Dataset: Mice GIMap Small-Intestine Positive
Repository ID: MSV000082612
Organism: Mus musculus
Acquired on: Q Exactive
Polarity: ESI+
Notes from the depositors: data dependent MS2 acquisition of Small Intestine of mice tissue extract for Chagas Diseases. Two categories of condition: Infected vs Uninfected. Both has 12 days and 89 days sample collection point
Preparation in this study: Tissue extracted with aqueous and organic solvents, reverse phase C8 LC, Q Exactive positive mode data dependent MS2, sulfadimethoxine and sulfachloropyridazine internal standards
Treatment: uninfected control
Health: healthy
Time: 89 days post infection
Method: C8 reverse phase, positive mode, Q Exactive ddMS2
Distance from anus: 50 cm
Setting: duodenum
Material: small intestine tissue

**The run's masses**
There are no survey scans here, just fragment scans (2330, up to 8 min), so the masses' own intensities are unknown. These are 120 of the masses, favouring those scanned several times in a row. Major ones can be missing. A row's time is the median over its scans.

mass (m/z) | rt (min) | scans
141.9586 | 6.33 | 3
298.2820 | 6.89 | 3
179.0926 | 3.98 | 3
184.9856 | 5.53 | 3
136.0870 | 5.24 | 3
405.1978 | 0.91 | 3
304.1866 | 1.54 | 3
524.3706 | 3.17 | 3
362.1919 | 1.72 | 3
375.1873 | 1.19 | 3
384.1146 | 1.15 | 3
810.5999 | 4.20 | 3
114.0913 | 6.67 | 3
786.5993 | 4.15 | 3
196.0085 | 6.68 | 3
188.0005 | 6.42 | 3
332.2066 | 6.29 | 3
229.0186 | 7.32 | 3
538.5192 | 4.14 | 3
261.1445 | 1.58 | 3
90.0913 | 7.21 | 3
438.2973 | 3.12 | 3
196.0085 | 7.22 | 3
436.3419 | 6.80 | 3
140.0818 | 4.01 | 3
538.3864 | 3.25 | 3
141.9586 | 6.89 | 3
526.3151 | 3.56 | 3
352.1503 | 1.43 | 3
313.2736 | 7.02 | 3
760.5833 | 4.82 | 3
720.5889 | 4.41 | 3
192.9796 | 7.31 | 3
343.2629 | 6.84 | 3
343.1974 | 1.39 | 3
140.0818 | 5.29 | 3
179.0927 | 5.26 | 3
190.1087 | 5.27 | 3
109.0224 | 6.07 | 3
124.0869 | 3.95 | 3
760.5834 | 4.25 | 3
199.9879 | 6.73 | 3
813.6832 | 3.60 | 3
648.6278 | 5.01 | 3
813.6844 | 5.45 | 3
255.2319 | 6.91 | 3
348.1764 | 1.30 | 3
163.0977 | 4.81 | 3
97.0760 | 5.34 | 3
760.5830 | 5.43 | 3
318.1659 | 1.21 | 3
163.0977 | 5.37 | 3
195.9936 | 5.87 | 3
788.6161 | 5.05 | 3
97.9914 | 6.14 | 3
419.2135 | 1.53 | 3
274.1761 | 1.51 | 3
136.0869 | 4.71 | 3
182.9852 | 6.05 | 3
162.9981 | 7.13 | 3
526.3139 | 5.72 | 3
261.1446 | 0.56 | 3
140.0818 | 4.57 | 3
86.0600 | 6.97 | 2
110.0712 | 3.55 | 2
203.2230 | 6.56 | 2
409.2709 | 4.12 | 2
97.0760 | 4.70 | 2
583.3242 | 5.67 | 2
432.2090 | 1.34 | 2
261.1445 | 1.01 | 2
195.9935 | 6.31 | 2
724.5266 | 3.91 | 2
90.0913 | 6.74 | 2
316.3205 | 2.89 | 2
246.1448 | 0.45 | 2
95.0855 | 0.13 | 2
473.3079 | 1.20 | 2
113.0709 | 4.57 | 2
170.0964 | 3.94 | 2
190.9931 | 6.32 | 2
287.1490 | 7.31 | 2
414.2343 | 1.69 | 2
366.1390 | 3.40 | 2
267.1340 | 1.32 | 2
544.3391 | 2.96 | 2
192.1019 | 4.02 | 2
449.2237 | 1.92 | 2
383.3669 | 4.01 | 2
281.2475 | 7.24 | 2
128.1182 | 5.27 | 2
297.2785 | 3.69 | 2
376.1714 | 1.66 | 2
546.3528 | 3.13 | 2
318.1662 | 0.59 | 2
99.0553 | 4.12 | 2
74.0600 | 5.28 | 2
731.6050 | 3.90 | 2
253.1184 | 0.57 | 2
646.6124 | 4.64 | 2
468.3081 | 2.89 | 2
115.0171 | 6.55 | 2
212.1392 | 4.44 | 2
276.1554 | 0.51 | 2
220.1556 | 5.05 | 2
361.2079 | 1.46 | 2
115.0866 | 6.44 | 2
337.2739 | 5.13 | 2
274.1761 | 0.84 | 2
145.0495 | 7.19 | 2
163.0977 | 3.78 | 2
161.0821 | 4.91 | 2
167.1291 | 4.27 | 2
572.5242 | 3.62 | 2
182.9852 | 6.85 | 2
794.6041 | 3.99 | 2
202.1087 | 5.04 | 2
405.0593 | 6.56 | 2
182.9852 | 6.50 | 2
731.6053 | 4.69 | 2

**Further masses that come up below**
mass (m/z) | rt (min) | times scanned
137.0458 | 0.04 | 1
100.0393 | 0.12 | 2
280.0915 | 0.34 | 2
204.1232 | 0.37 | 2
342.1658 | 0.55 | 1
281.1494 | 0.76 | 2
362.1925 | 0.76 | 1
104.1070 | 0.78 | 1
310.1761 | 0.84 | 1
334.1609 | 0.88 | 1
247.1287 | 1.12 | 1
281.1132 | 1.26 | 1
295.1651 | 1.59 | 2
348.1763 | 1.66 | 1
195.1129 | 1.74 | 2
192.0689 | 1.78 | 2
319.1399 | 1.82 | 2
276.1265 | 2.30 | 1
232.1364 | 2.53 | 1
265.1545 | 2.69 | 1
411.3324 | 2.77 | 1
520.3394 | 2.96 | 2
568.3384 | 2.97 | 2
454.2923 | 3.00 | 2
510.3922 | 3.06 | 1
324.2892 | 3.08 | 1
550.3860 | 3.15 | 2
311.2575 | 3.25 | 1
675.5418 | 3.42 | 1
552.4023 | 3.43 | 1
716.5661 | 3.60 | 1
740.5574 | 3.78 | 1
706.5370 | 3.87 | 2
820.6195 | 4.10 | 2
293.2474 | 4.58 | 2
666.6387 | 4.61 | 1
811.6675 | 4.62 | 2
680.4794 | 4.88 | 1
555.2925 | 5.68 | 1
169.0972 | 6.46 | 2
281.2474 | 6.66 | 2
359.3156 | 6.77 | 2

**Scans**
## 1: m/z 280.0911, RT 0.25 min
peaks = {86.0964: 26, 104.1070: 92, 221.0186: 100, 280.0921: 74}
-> Neutral formula C8H20NO6P ([M+Na]+); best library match Glycero-3-phosphocholine, SMILES C[N+](C)(C)CCOP(=O)([O-])OCC(O)CO. Stereochemistry is not determined. Compound class: Lipids and lipid-like molecules > Glycerophospholipids.
Peak assignments: 280.0921 = C8H20NNaO6P+ precursor | 221.0186 = C5H11NaO6P+ (*CCOP(=O)([O-])OCC(O)CO) | 104.1070 = C5H14NO+ choline | 86.0964 = C5H12N+

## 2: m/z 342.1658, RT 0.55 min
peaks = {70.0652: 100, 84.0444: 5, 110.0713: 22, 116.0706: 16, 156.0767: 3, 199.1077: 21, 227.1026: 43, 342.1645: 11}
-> [M+H]+ of C15H23N3O6; probably Pro-Glu-Pro, O=C(O)CCC(NC(=O)C1CCCN1)C(=O)N1CCCC1C(=O)O or a near isomer. Class: Polypeptides.
Peak assignments: 342.1645 = C15H24N3O6+ precursor | 227.1026 = C10H15N2O4+ | 199.1077 = C9H15N2O3+ | 116.0706 = C5H10NO2+ | 110.0713 = C5H8N3+ | 84.0444 = C4H6NO+ | 70.0652 = C4H8N+

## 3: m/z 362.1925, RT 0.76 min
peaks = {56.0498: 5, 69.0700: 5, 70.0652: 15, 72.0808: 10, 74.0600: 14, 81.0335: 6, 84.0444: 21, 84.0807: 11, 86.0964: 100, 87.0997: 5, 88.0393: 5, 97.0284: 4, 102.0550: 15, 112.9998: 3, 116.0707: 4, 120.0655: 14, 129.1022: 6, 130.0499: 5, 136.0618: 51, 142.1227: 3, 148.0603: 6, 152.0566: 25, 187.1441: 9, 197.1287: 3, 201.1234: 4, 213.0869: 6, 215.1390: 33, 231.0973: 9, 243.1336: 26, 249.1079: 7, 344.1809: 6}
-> [M+H]+ of C15H27N3O7; a weak lead is Ile-Glu-Thr, CCC(C)C(N)C(=O)NC(CCC(=O)O)C(=O)NC(C(=O)O)C(C)O or something close to it. Class: Polypeptides.
Peak assignments: 344.1809 = C15H26N3O6+ loss of H2O | 249.1079 = C9H17N2O6+ | 243.1336 = C11H19N2O4+ | 231.0973 = C9H15N2O5+ | 215.1390 = C10H19N2O3+ | 213.0869 = C9H13N2O4+ | 201.1234 = C9H17N2O3+ | 187.1441 = C9H19N2O2+ | 148.0603 = C5H10NO4+ | 130.0499 = C5H8NO3+ | 129.1022 = C6H13N2O+ | 120.0655 = C4H10NO3+ | 116.0707 = C5H10NO2+ | 102.0550 = C4H8NO2+ | 97.0284 = C5H5O2+ | 88.0393 = C3H6NO2+ | 86.0964 = C5H12N+ | 84.0807 = C5H10N+ | 84.0444 = C4H6NO+ | 81.0335 = C5H5O+ | 74.0600 = C3H8NO+ | 72.0808 = C4H10N+ | 70.0652 = C4H8N+ | 69.0700 = C5H9+ | 56.0498 = C3H6N+
Structure candidates for C15H27N3O7 [M+H]+, most likely first: Ile-Glu-Thr, CCC(C)C(N)C(=O)NC(CCC(=O)O)C(=O)NC(C(=O)O)C(C)O, p=42% | Leu-Glu-Thr, CC(C)CC(N)C(=O)NC(CCC(=O)O)C(=O)NC(C(=O)O)C(C)O, p=7% | other, p=51%

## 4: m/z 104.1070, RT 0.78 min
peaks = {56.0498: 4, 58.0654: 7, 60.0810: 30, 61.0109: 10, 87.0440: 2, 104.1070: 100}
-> [M]+ of C5H14NO; a weak lead is Choline, C[N+](C)(C)CCO or something close to it. Class: Organonitrogen compounds.
Peak assignments: 104.1070 = C5H14NO+ precursor | 60.0810 = C3H10N+ loss of C2H4O | 58.0654 = C3H8N+ loss of C2H6O | 56.0498 = C3H6N+
Structure candidates for C5H14NO [M]+, most likely first: Choline, C[N+](C)(C)CCO, p=46% | other, p=54%

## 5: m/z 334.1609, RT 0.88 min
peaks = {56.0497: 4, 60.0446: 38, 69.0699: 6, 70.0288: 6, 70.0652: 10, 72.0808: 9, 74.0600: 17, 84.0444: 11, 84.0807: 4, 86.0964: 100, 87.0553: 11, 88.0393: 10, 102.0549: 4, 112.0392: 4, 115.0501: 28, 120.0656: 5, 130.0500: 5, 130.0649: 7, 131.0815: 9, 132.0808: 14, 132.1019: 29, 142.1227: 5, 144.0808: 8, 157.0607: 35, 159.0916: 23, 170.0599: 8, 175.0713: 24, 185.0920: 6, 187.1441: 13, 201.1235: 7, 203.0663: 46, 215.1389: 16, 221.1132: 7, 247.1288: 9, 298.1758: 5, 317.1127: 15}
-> [M+H]+ of C13H23N3O7; a weak lead is Ser-Asp-Ile, CCC(C)C(NC(=O)C(CC(=O)O)NC(=O)C(N)CO)C(=O)O or something close to it. Class: Polypeptides.
Peak assignments: 247.1288 = C10H19N2O5+ loss of C3H5NO2 | 221.1132 = C8H17N2O5+ | 215.1389 = C10H19N2O3+ | 203.0663 = C7H11N2O5+ | 201.1235 = C9H17N2O3+ | 187.1441 = C9H19N2O2+ | 185.0920 = C8H13N2O3+ | 175.0713 = C6H11N2O4+ | 170.0599 = C11H8NO+ | 159.0916 = C10H11N2+ | 157.0607 = C6H9N2O3+ | 144.0808 = C10H10N+ | 142.1227 = C8H16NO+ | 132.1019 = C6H14NO2+ | 132.0808 = C9H10N+ | 131.0815 = C5H11N2O2+ | 130.0649 = C9H8N+ | 130.0500 = C5H8NO3+ | 120.0656 = C4H10NO3+ | 115.0501 = C4H7N2O2+ | 102.0549 = C4H8NO2+ | 88.0393 = C3H6NO2+ | 87.0553 = C3H7N2O+ | 86.0964 = C5H12N+ | 84.0807 = C5H10N+ | 84.0444 = C4H6NO+ | 74.0600 = C3H8NO+ | 72.0808 = C4H10N+ | 70.0652 = C4H8N+ | 70.0288 = C3H4NO+ | 69.0699 = C5H9+ | 60.0446 = C2H6NO+ | 56.0497 = C3H6N+
Structure candidates for C13H23N3O7 [M+H]+, most likely first: Ser-Asp-Ile, CCC(C)C(NC(=O)C(CC(=O)O)NC(=O)C(N)CO)C(=O)O, p=28% | Ser-Asp-Leu, CC(C)CC(NC(=O)C(CC(=O)O)NC(=O)C(N)CO)C(=O)O, p=7% | other, p=65%

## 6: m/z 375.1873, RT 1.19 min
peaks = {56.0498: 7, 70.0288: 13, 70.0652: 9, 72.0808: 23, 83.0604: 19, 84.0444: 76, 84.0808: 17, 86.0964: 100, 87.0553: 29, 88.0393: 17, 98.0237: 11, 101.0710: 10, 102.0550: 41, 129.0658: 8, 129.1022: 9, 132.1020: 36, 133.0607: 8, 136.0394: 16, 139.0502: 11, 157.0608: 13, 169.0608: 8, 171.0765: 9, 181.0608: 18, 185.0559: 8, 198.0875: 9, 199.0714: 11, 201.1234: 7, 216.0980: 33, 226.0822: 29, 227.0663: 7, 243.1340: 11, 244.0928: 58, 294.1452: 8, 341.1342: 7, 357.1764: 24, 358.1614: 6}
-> [M+H]+ of C15H26N4O7; a weak lead is Asn-Glu-Ile, CCC(C)C(NC(=O)C(CCC(=O)O)NC(=O)C(N)CC(N)=O)C(=O)O or something close to it. Class: Polypeptides.
Peak assignments: 358.1614 = C15H24N3O7+ loss of NH3 | 357.1764 = C15H25N4O6+ loss of H2O | 294.1452 = C14H20N3O4+ | 244.0928 = C9H14N3O5+ | 243.1340 = C11H19N2O4+ | 227.0663 = C9H11N2O5+ | 226.0822 = C9H12N3O4+ | 216.0980 = C8H14N3O4+ | 201.1234 = C9H17N2O3+ | 199.0714 = C8H11N2O4+ | 198.0875 = C8H12N3O3+ | 185.0559 = C7H9N2O4+ | 181.0608 = C8H9N2O3+ | 171.0765 = C7H11N2O3+ | 169.0608 = C7H9N2O3+ | 157.0608 = C6H9N2O3+ | 139.0502 = C6H7N2O2+ | 136.0394 = C7H6NO2+ | 133.0607 = C4H9N2O3+ | 132.1020 = C6H14NO2+ | 129.1022 = C6H13N2O+ | 129.0658 = C5H9N2O2+ | 102.0550 = C4H8NO2+ | 101.0710 = C4H9N2O+ | 98.0237 = C4H4NO2+ | 88.0393 = C3H6NO2+ | 87.0553 = C3H7N2O+ | 86.0964 = C5H12N+ | 84.0808 = C5H10N+ | 84.0444 = C4H6NO+ | 83.0604 = C4H7N2+ | 72.0808 = C4H10N+ | 70.0652 = C4H8N+ | 70.0288 = C3H4NO+ | 56.0498 = C3H6N+
Structure candidates for C15H26N4O7 [M+H]+, most likely first: Asn-Glu-Ile, CCC(C)C(NC(=O)C(CCC(=O)O)NC(=O)C(N)CC(N)=O)C(=O)O, p=34% | Asn-Glu-Leu, CC(C)CC(NC(=O)C(CCC(=O)O)NC(=O)C(N)CC(N)=O)C(=O)O, p=3% | other, p=63%

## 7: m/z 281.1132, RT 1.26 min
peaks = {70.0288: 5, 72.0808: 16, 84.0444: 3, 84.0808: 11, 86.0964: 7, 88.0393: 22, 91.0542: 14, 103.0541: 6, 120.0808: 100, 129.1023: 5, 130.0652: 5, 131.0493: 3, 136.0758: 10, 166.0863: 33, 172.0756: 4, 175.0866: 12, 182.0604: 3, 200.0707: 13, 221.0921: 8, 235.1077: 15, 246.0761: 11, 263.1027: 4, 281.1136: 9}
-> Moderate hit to Asp-Phe, NC(CC(=O)O)C(=O)NC(Cc1ccccc1)C(=O)O; C13H16N2O5 as [M+H]+. The formula is firmer than the structure.
Peak assignments: 281.1136 = C13H17N2O5+ precursor | 263.1027 = C13H15N2O4+ loss of H2O | 246.0761 = C13H12NO4+ loss of H2O + NH3 | 235.1077 = C12H15N2O3+ loss of CH2O2 | 221.0921 = C11H13N2O3+ loss of C2H4O2 | 200.0707 = C12H10NO2+ | 182.0604 = C12H8NO+ | 175.0866 = C10H11N2O+ | 172.0756 = C11H10NO+ | 166.0863 = C9H12NO2+ | 131.0493 = C9H7O+ | 130.0652 = C9H8N+ | 120.0808 = C8H10N+ | 103.0541 = C8H7+ | 91.0542 = C7H7+ | 88.0393 = C3H6NO2+ | 70.0288 = C3H4NO+

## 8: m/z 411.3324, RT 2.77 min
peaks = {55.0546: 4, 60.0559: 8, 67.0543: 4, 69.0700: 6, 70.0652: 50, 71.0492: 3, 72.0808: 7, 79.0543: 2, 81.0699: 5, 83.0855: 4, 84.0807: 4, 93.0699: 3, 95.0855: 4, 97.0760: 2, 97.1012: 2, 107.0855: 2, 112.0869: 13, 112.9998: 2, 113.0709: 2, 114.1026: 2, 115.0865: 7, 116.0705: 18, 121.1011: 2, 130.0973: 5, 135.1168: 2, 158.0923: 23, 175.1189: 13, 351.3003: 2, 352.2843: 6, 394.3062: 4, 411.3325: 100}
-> Tentatively the lipid FA 16:1 amide of arginine (C22H42N4O3, [M+H]+).
Peak assignments: 411.3325 = C22H43N4O3+ precursor | 394.3062 = C22H40N3O3+ loss of NH3 | 352.2843 = C21H38NO3+ loss of CH5N3 | 175.1189 = C6H15N4O2+ | 158.0923 = C6H12N3O2+ | 130.0973 = C5H12N3O+ | 121.1011 = C9H13+ | 116.0705 = C5H10NO2+ | 115.0865 = C5H11N2O+ | 114.1026 = C5H12N3+ | 112.0869 = C5H10N3+ | 97.0760 = C5H9N2+ | 95.0855 = C7H11+ | 93.0699 = C7H9+ | 84.0807 = C5H10N+ | 83.0855 = C6H11+ | 81.0699 = C6H9+ | 79.0543 = C6H7+ | 72.0808 = C4H10N+ | 71.0492 = C4H7O+ | 70.0652 = C4H8N+ | 69.0700 = C5H9+ | 67.0543 = C5H7+ | 55.0546 = C4H7+

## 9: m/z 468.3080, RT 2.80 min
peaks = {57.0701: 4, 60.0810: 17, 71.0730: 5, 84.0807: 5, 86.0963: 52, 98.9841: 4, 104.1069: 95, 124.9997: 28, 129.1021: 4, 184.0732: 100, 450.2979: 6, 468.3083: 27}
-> Lipid: LPC 14:0 (C22H46NO7P, [M+H]+).
Peak assignments: 468.3083 = C22H47NO7P+ precursor | 450.2979 = C22H45NO6P+ loss of H2O | 184.0732 = C5H15NO4P+ | 124.9997 = C2H6O4P+ | 104.1069 = C5H14NO+ | 86.0963 = C5H12N+ | 84.0807 = C5H10N+ | 60.0810 = C3H10N+

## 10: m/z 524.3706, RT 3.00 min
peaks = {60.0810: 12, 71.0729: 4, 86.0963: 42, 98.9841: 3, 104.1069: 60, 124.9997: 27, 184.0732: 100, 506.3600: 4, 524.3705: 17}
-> Fragments are those of a lysophosphatidylcholine. Mass fits LPC 18:0, C26H54NO7P, as [M+H]+. Branching and the place of the chain on the backbone are not determined.
Peak assignments: 524.3705 = C26H55NO7P+ precursor | 506.3600 = C26H53NO6P+ loss of H2O | 184.0732 = C5H15NO4P+ | 124.9997 = C2H6O4P+ | 104.1069 = C5H14NO+ | 86.0963 = C5H12N+ | 60.0810 = C3H10N+

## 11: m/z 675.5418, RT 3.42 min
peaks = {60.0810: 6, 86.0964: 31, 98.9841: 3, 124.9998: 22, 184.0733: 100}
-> Lipid: SM 32:1;O2 (C37H75N2O6P, [M+H]+). Only the total of carbons and double bonds is known.
Peak assignments: 184.0733 = C5H15NO4P+ | 124.9998 = C2H6O4P+ | 86.0964 = C5H12N+ | 60.0810 = C3H10N+

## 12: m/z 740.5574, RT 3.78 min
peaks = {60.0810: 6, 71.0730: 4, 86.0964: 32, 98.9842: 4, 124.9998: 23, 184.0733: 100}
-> Lipid: PC O-34:4 (C42H78NO7P, [M+H]+). Only the total of carbons and double bonds is known.
Peak assignments: 184.0733 = C5H15NO4P+ | 124.9998 = C2H6O4P+ | 86.0964 = C5H12N+ | 60.0810 = C3H10N+

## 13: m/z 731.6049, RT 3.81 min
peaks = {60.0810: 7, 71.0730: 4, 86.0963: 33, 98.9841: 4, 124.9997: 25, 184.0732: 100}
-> Level 3: SM 36:1;O2 | C41H83N2O6P | [M+H]+. Only the total of carbons and double bonds is known.
Peak assignments: 184.0732 = C5H15NO4P+ | 124.9997 = C2H6O4P+ | 98.9841 = H4O4P+ | 86.0963 = C5H12N+ | 60.0810 = C3H10N+

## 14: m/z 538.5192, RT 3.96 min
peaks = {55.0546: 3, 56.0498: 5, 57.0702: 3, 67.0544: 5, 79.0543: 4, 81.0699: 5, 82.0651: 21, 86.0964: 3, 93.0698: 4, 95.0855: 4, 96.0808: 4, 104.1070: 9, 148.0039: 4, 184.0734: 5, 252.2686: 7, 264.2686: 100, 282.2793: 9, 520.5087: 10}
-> Cer 18:1;O2/16:0, C34H67NO3, [M+H]+; ceramide by its class-specific fragments. Double-bond positions are not determined.
Peak assignments: 520.5087 = C34H66NO2+ loss of H2O | 282.2793 = C18H36NO+ | 264.2686 = C18H34N+ | 252.2686 = C17H34N+ | 96.0808 = C6H10N+ | 95.0855 = C7H11+ | 93.0698 = C7H9+ | 82.0651 = C5H8N+ | 81.0699 = C6H9+ | 67.0544 = C5H7+ | 56.0498 = C3H6N+

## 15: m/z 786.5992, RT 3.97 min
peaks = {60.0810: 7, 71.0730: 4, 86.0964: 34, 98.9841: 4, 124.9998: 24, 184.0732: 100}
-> phosphatidylcholine; PC 36:2; C44H84NO8P; [M+H]+.
Peak assignments: 184.0732 = C5H15NO4P+ | 124.9998 = C2H6O4P+ | 86.0964 = C5H12N+ | 60.0810 = C3H10N+

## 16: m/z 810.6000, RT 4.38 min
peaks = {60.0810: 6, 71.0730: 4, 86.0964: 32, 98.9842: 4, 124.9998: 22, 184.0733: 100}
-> Lipid: PC 38:4 (C46H84NO8P, [M+H]+).
Peak assignments: 184.0733 = C5H15NO4P+ | 124.9998 = C2H6O4P+ | 98.9842 = H4O4P+ | 86.0964 = C5H12N+ | 60.0810 = C3H10N+

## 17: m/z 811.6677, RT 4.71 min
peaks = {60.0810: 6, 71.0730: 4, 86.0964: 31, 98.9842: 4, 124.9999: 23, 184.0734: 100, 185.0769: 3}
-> Level 3: SM 42:3;O2 | C47H91N2O6P | [M+H]+.
Peak assignments: 184.0734 = C5H15NO4P+ | 124.9999 = C2H6O4P+ | 86.0964 = C5H12N+ | 60.0810 = C3H10N+

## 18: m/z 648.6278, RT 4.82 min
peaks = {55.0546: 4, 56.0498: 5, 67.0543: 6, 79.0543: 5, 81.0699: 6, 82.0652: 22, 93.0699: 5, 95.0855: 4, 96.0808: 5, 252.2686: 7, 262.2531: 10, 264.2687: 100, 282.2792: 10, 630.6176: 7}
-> [M+H]+ of Cer 18:1;O2/24:1, C42H81NO3 (rule-based lipid annotation). Double-bond positions are not determined.
Peak assignments: 630.6176 = C42H80NO2+ loss of H2O | 282.2792 = C18H36NO+ | 264.2687 = C18H34N+ | 262.2531 = C18H32N+ | 252.2686 = C17H34N+ | 96.0808 = C6H10N+ | 95.0855 = C7H11+ | 93.0699 = C7H9+ | 82.0652 = C5H8N+ | 81.0699 = C6H9+ | 79.0543 = C6H7+ | 67.0543 = C5H7+ | 56.0498 = C3H6N+

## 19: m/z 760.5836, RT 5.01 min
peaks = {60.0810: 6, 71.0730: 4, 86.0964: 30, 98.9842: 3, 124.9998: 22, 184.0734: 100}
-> Level 3: PC 34:1 | C42H82NO8P | [M+H]+. Sum composition; the individual chains are not resolved.
Peak assignments: 184.0734 = C5H15NO4P+ | 124.9998 = C2H6O4P+ | 86.0964 = C5H12N+ | 60.0810 = C3H10N+

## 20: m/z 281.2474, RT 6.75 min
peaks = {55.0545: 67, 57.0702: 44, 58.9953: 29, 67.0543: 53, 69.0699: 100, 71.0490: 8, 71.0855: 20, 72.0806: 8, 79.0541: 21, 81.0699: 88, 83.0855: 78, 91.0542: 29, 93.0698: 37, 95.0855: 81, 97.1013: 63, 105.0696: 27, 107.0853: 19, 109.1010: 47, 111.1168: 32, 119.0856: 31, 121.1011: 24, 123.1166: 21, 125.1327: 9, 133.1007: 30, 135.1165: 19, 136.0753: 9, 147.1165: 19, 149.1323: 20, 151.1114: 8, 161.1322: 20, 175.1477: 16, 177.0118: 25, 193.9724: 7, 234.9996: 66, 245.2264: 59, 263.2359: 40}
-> [M+H]+ of C18H32O2. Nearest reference: FA 18:2; the fit is partial. Double-bond position and branching are not determined.
Peak assignments: 263.2359 = C18H31O+ loss of H2O | 245.2264 = C18H29+ loss of 2 H2O | 151.1114 = C10H15O+ | 149.1323 = C11H17+ | 147.1165 = C11H15+ | 135.1165 = C10H15+ | 133.1007 = C10H13+ | 123.1166 = C9H15+ | 121.1011 = C9H13+ | 119.0856 = C9H11+ | 111.1168 = C8H15+ | 109.1010 = C8H13+ | 107.0853 = C8H11+ | 105.0696 = C8H9+ | 97.1013 = C7H13+ | 95.0855 = C7H11+ | 93.0698 = C7H9+ | 91.0542 = C7H7+ | 83.0855 = C6H11+ | 81.0699 = C6H9+ | 79.0541 = C6H7+ | 71.0855 = C5H11+ | 69.0699 = C5H9+ | 67.0543 = C5H7+ | 57.0702 = C4H9+ | 55.0545 = C4H7+

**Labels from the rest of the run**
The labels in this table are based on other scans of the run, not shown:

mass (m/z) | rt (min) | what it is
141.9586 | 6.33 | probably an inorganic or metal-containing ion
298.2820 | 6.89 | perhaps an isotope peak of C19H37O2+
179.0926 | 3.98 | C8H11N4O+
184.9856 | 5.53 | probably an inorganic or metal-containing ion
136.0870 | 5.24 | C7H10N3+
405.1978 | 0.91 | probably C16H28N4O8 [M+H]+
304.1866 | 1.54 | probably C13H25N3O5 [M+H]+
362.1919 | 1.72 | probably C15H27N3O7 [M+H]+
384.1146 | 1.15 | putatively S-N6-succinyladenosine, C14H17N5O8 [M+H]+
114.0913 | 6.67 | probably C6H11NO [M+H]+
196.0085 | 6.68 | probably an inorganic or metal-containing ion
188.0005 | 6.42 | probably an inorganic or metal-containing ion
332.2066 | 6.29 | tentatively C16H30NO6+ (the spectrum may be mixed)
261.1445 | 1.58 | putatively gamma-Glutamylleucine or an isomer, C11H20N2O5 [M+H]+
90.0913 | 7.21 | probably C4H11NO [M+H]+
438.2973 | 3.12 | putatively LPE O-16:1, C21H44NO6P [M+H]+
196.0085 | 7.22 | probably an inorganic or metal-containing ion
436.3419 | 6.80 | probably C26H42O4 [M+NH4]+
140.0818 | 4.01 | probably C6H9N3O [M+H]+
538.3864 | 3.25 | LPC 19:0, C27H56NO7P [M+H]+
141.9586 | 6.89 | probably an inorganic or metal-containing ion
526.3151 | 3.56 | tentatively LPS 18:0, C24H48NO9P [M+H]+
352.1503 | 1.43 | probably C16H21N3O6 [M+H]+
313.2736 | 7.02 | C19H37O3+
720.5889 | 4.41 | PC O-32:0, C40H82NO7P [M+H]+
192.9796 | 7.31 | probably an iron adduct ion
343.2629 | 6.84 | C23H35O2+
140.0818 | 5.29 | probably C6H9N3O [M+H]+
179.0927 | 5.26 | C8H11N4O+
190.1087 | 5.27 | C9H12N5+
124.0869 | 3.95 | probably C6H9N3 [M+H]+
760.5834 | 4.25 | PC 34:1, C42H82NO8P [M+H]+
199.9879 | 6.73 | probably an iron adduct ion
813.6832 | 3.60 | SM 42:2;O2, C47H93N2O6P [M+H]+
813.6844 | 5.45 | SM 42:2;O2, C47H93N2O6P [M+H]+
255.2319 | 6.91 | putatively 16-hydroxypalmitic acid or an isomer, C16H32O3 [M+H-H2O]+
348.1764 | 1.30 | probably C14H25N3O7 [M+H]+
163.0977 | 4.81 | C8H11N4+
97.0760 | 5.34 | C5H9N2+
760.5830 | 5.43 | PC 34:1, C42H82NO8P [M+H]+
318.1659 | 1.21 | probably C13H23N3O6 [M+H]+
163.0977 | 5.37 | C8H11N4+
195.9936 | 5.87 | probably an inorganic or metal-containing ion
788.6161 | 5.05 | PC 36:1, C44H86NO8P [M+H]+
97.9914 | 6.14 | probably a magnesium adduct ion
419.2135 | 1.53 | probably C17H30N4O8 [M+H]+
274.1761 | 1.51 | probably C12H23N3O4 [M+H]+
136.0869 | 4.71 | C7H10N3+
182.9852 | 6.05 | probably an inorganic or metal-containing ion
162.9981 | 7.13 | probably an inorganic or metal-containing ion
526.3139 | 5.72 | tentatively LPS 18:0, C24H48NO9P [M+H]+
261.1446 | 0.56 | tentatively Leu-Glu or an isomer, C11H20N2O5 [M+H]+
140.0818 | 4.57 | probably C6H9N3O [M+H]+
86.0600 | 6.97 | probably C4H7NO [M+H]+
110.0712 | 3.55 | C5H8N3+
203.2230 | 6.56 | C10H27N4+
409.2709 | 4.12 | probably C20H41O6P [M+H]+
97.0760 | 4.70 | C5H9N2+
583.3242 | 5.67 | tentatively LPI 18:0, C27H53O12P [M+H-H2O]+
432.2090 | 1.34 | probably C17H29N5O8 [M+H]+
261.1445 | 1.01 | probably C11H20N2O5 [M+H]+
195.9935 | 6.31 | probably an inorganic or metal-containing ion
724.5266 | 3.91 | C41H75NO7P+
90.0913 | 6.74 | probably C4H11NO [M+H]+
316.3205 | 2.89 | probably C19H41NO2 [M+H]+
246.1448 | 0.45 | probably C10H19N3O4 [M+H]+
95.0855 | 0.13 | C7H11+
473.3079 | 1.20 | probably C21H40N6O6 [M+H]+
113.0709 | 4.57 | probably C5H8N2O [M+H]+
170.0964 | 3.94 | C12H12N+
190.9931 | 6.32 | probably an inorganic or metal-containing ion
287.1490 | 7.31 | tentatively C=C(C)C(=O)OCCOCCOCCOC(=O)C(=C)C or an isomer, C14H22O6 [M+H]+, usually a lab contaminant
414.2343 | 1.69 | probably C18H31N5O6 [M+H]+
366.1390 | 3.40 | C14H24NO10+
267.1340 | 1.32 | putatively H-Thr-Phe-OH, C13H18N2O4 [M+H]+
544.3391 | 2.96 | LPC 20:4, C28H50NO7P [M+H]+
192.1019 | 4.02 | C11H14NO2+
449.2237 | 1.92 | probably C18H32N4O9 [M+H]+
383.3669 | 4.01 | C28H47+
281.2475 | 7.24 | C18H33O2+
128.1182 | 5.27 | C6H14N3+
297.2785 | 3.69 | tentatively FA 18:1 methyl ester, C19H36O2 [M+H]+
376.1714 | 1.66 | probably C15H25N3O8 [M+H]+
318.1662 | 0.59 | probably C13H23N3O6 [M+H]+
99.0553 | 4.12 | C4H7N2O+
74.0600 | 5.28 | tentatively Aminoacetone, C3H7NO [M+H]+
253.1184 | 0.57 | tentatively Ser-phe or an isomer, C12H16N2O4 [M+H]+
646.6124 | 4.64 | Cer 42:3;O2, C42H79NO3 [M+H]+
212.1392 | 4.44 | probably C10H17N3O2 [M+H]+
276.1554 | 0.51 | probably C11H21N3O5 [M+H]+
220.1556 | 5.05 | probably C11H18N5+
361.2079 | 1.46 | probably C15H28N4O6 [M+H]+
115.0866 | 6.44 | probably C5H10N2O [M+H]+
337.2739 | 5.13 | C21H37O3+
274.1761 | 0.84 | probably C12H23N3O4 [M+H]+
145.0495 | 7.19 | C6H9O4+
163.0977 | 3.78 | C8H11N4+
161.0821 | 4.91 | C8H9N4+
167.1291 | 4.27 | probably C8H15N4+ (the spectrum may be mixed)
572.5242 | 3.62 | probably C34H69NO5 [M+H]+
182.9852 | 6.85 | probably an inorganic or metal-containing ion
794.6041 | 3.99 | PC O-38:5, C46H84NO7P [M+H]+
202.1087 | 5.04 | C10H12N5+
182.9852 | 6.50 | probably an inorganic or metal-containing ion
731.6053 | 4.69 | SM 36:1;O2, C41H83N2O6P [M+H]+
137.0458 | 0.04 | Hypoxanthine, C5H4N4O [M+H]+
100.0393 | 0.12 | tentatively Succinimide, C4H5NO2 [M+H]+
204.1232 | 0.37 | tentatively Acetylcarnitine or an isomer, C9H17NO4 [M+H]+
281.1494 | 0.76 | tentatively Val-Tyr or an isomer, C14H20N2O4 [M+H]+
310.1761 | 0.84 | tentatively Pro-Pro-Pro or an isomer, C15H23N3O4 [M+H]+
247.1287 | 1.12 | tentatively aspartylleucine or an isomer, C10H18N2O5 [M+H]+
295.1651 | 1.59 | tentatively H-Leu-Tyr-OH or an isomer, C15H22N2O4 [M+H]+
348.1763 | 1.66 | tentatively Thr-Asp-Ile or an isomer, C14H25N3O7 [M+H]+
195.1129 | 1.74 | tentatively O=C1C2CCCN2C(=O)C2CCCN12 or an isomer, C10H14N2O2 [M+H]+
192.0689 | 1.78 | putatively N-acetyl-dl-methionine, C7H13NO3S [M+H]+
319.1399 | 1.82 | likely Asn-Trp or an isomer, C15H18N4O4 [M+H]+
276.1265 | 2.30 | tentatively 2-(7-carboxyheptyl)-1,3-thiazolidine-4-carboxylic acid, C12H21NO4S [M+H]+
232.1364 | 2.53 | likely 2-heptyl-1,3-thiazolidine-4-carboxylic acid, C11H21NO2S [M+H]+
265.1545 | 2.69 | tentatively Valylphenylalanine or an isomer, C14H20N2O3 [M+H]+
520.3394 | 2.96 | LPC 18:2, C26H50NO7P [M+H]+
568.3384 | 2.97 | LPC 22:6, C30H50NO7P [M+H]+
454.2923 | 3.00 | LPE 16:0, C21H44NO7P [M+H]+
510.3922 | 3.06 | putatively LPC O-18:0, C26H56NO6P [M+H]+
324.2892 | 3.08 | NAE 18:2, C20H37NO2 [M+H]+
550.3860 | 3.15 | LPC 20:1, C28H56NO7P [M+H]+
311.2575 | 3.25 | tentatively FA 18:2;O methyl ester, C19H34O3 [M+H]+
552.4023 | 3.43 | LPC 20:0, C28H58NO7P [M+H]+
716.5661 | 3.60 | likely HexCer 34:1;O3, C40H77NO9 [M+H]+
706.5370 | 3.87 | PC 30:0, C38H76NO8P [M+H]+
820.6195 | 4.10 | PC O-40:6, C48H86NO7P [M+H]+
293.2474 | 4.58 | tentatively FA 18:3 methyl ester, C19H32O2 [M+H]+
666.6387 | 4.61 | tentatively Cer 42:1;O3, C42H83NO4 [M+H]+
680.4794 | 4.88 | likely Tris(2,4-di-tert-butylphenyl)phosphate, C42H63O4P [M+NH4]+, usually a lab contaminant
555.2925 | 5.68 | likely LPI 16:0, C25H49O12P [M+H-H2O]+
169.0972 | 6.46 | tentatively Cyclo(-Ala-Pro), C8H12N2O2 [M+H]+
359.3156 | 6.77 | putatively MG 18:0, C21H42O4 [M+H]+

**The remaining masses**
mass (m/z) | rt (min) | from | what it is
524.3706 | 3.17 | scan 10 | LPC 18:0, C26H54NO7P [M+H]+
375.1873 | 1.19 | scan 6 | tentatively Asn-Glu-Ile or an isomer, C15H26N4O7 [M+H]+
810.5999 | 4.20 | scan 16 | PC 38:4, C46H84NO8P [M+H]+
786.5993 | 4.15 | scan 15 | PC 36:2, C44H84NO8P [M+H]+
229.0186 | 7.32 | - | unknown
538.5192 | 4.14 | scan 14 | Cer 18:1;O2/16:0, C34H67NO3 [M+H]+
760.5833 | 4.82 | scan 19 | PC 34:1, C42H82NO8P [M+H]+
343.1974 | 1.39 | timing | probably [M+H-H2O]+ of the molecule that gives 361.2079 (C15H28N4O6)
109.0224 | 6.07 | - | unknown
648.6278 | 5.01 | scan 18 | Cer 18:1;O2/24:1, C42H81NO3 [M+H]+
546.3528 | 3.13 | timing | probably [M+Na]+ of the molecule that gives 524.3706 (LPC 18:0)
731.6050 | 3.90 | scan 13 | SM 36:1;O2, C41H83N2O6P [M+H]+
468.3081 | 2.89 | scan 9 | LPC 14:0, C22H46NO7P [M+H]+
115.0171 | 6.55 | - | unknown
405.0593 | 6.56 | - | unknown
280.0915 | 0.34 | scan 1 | putatively Glycero-3-phosphocholine, C8H20NO6P [M+Na]+
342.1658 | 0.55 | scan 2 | likely Pro-Glu-Pro or an isomer, C15H23N3O6 [M+H]+
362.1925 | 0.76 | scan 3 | tentatively Ile-Glu-Thr or an isomer, C15H27N3O7 [M+H]+
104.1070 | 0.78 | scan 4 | tentatively Choline or an isomer, C5H14NO [M]+
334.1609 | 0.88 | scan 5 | tentatively Ser-Asp-Ile or an isomer, C13H23N3O7 [M+H]+
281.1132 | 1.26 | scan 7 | tentatively Asp-Phe or an isomer, C13H16N2O5 [M+H]+
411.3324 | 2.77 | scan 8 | tentatively FA 16:1 amide of arginine, C22H42N4O3 [M+H]+
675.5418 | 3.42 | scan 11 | SM 32:1;O2, C37H75N2O6P [M+H]+
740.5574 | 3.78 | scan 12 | PC O-34:4, C42H78NO7P [M+H]+
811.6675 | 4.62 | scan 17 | SM 42:3;O2, C47H91N2O6P [M+H]+
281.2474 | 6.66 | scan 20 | tentatively FA 18:2 or an isomer, C18H32O2 [M+H]+

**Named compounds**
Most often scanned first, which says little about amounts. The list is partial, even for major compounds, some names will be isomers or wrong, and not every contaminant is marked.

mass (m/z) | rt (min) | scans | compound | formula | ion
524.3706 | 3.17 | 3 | LPC 18:0 | C26H54NO7P | [M+H]+
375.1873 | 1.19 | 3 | tentatively Asn-Glu-Ile or an isomer | C15H26N4O7 | [M+H]+
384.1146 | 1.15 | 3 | putatively S-N6-succinyladenosine | C14H17N5O8 | [M+H]+
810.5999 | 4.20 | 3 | PC 38:4 | C46H84NO8P | [M+H]+
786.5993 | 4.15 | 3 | PC 36:2 | C44H84NO8P | [M+H]+
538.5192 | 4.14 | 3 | Cer 18:1;O2/16:0 | C34H67NO3 | [M+H]+
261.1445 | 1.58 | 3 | putatively gamma-Glutamylleucine or an isomer | C11H20N2O5 | [M+H]+
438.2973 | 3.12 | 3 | putatively LPE O-16:1 | C21H44NO6P | [M+H]+
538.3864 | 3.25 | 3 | LPC 19:0 | C27H56NO7P | [M+H]+
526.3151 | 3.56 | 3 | tentatively LPS 18:0 | C24H48NO9P | [M+H]+
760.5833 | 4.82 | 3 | PC 34:1 | C42H82NO8P | [M+H]+
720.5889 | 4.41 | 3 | PC O-32:0 | C40H82NO7P | [M+H]+
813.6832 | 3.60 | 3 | SM 42:2;O2 | C47H93N2O6P | [M+H]+
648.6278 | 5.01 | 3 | Cer 18:1;O2/24:1 | C42H81NO3 | [M+H]+
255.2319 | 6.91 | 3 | putatively 16-hydroxypalmitic acid or an isomer | C16H32O3 | [M+H-H2O]+
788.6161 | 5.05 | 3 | PC 36:1 | C44H86NO8P | [M+H]+
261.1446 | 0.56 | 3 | tentatively Leu-Glu or an isomer | C11H20N2O5 | [M+H]+
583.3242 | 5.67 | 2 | tentatively LPI 18:0 | C27H53O12P | [M+H-H2O]+
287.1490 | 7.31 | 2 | tentatively C=C(C)C(=O)OCCOCCOCCOC(=O)C(=C)C or an isomer, usually a lab contaminant | C14H22O6 | [M+H]+
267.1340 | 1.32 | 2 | putatively H-Thr-Phe-OH | C13H18N2O4 | [M+H]+
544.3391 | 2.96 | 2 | LPC 20:4 | C28H50NO7P | [M+H]+
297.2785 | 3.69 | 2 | tentatively FA 18:1 methyl ester | C19H36O2 | [M+H]+
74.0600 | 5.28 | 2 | tentatively Aminoacetone | C3H7NO | [M+H]+
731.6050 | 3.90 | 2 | SM 36:1;O2 | C41H83N2O6P | [M+H]+
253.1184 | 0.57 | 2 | tentatively Ser-phe or an isomer | C12H16N2O4 | [M+H]+
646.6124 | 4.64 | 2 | Cer 42:3;O2 | C42H79NO3 | [M+H]+
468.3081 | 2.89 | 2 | LPC 14:0 | C22H46NO7P | [M+H]+
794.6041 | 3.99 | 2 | PC O-38:5 | C46H84NO7P | [M+H]+
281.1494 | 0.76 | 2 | tentatively Val-Tyr or an isomer | C14H20N2O4 | [M+H]+
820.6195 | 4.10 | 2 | PC O-40:6 | C48H86NO7P | [M+H]+
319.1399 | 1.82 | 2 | likely Asn-Trp or an isomer | C15H18N4O4 | [M+H]+
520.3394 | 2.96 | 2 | LPC 18:2 | C26H50NO7P | [M+H]+
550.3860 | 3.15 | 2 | LPC 20:1 | C28H56NO7P | [M+H]+
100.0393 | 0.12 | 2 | tentatively Succinimide | C4H5NO2 | [M+H]+
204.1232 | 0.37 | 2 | tentatively Acetylcarnitine or an isomer | C9H17NO4 | [M+H]+
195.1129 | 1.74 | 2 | tentatively O=C1C2CCCN2C(=O)C2CCCN12 or an isomer | C10H14N2O2 | [M+H]+
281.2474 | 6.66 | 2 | tentatively FA 18:2 or an isomer | C18H32O2 | [M+H]+
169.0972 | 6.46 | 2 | tentatively Cyclo(-Ala-Pro) | C8H12N2O2 | [M+H]+
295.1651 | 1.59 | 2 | tentatively H-Leu-Tyr-OH or an isomer | C15H22N2O4 | [M+H]+
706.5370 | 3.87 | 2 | PC 30:0 | C38H76NO8P | [M+H]+
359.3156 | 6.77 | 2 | putatively MG 18:0 | C21H42O4 | [M+H]+
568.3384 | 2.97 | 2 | LPC 22:6 | C30H50NO7P | [M+H]+
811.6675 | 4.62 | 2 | SM 42:3;O2 | C47H91N2O6P | [M+H]+
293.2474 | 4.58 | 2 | tentatively FA 18:3 methyl ester | C19H32O2 | [M+H]+
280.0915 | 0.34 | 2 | putatively Glycero-3-phosphocholine | C8H20NO6P | [M+Na]+
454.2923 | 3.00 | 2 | LPE 16:0 | C21H44NO7P | [M+H]+
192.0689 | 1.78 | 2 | putatively N-acetyl-dl-methionine | C7H13NO3S | [M+H]+
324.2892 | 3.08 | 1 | NAE 18:2 | C20H37NO2 | [M+H]+
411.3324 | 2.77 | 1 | tentatively FA 16:1 amide of arginine | C22H42N4O3 | [M+H]+
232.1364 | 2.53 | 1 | likely 2-heptyl-1,3-thiazolidine-4-carboxylic acid | C11H21NO2S | [M+H]+
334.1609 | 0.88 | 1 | tentatively Ser-Asp-Ile or an isomer | C13H23N3O7 | [M+H]+
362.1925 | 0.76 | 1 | tentatively Ile-Glu-Thr or an isomer | C15H27N3O7 | [M+H]+
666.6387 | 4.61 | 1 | tentatively Cer 42:1;O3 | C42H83NO4 | [M+H]+
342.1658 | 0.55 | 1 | likely Pro-Glu-Pro or an isomer | C15H23N3O6 | [M+H]+
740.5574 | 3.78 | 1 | PC O-34:4 | C42H78NO7P | [M+H]+
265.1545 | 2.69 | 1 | tentatively Valylphenylalanine or an isomer | C14H20N2O3 | [M+H]+
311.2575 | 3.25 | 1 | tentatively FA 18:2;O methyl ester | C19H34O3 | [M+H]+
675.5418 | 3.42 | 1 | SM 32:1;O2 | C37H75N2O6P | [M+H]+
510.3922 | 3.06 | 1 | putatively LPC O-18:0 | C26H56NO6P | [M+H]+
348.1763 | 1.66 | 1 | tentatively Thr-Asp-Ile or an isomer | C14H25N3O7 | [M+H]+
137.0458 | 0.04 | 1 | Hypoxanthine | C5H4N4O | [M+H]+
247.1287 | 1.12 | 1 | tentatively aspartylleucine or an isomer | C10H18N2O5 | [M+H]+
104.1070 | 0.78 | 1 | tentatively Choline or an isomer | C5H14NO | [M]+
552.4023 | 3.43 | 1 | LPC 20:0 | C28H58NO7P | [M+H]+
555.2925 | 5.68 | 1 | likely LPI 16:0 | C25H49O12P | [M+H-H2O]+
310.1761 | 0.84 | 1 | tentatively Pro-Pro-Pro or an isomer | C15H23N3O4 | [M+H]+
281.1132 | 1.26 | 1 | tentatively Asp-Phe or an isomer | C13H16N2O5 | [M+H]+
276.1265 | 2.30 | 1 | tentatively 2-(7-carboxyheptyl)-1,3-thiazolidine-4-carboxylic acid | C12H21NO4S | [M+H]+
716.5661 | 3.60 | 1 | likely HexCer 34:1;O3 | C40H77NO9 | [M+H]+
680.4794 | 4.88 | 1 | likely Tris(2,4-di-tert-butylphenyl)phosphate, usually a lab contaminant | C42H63O4P | [M+NH4]+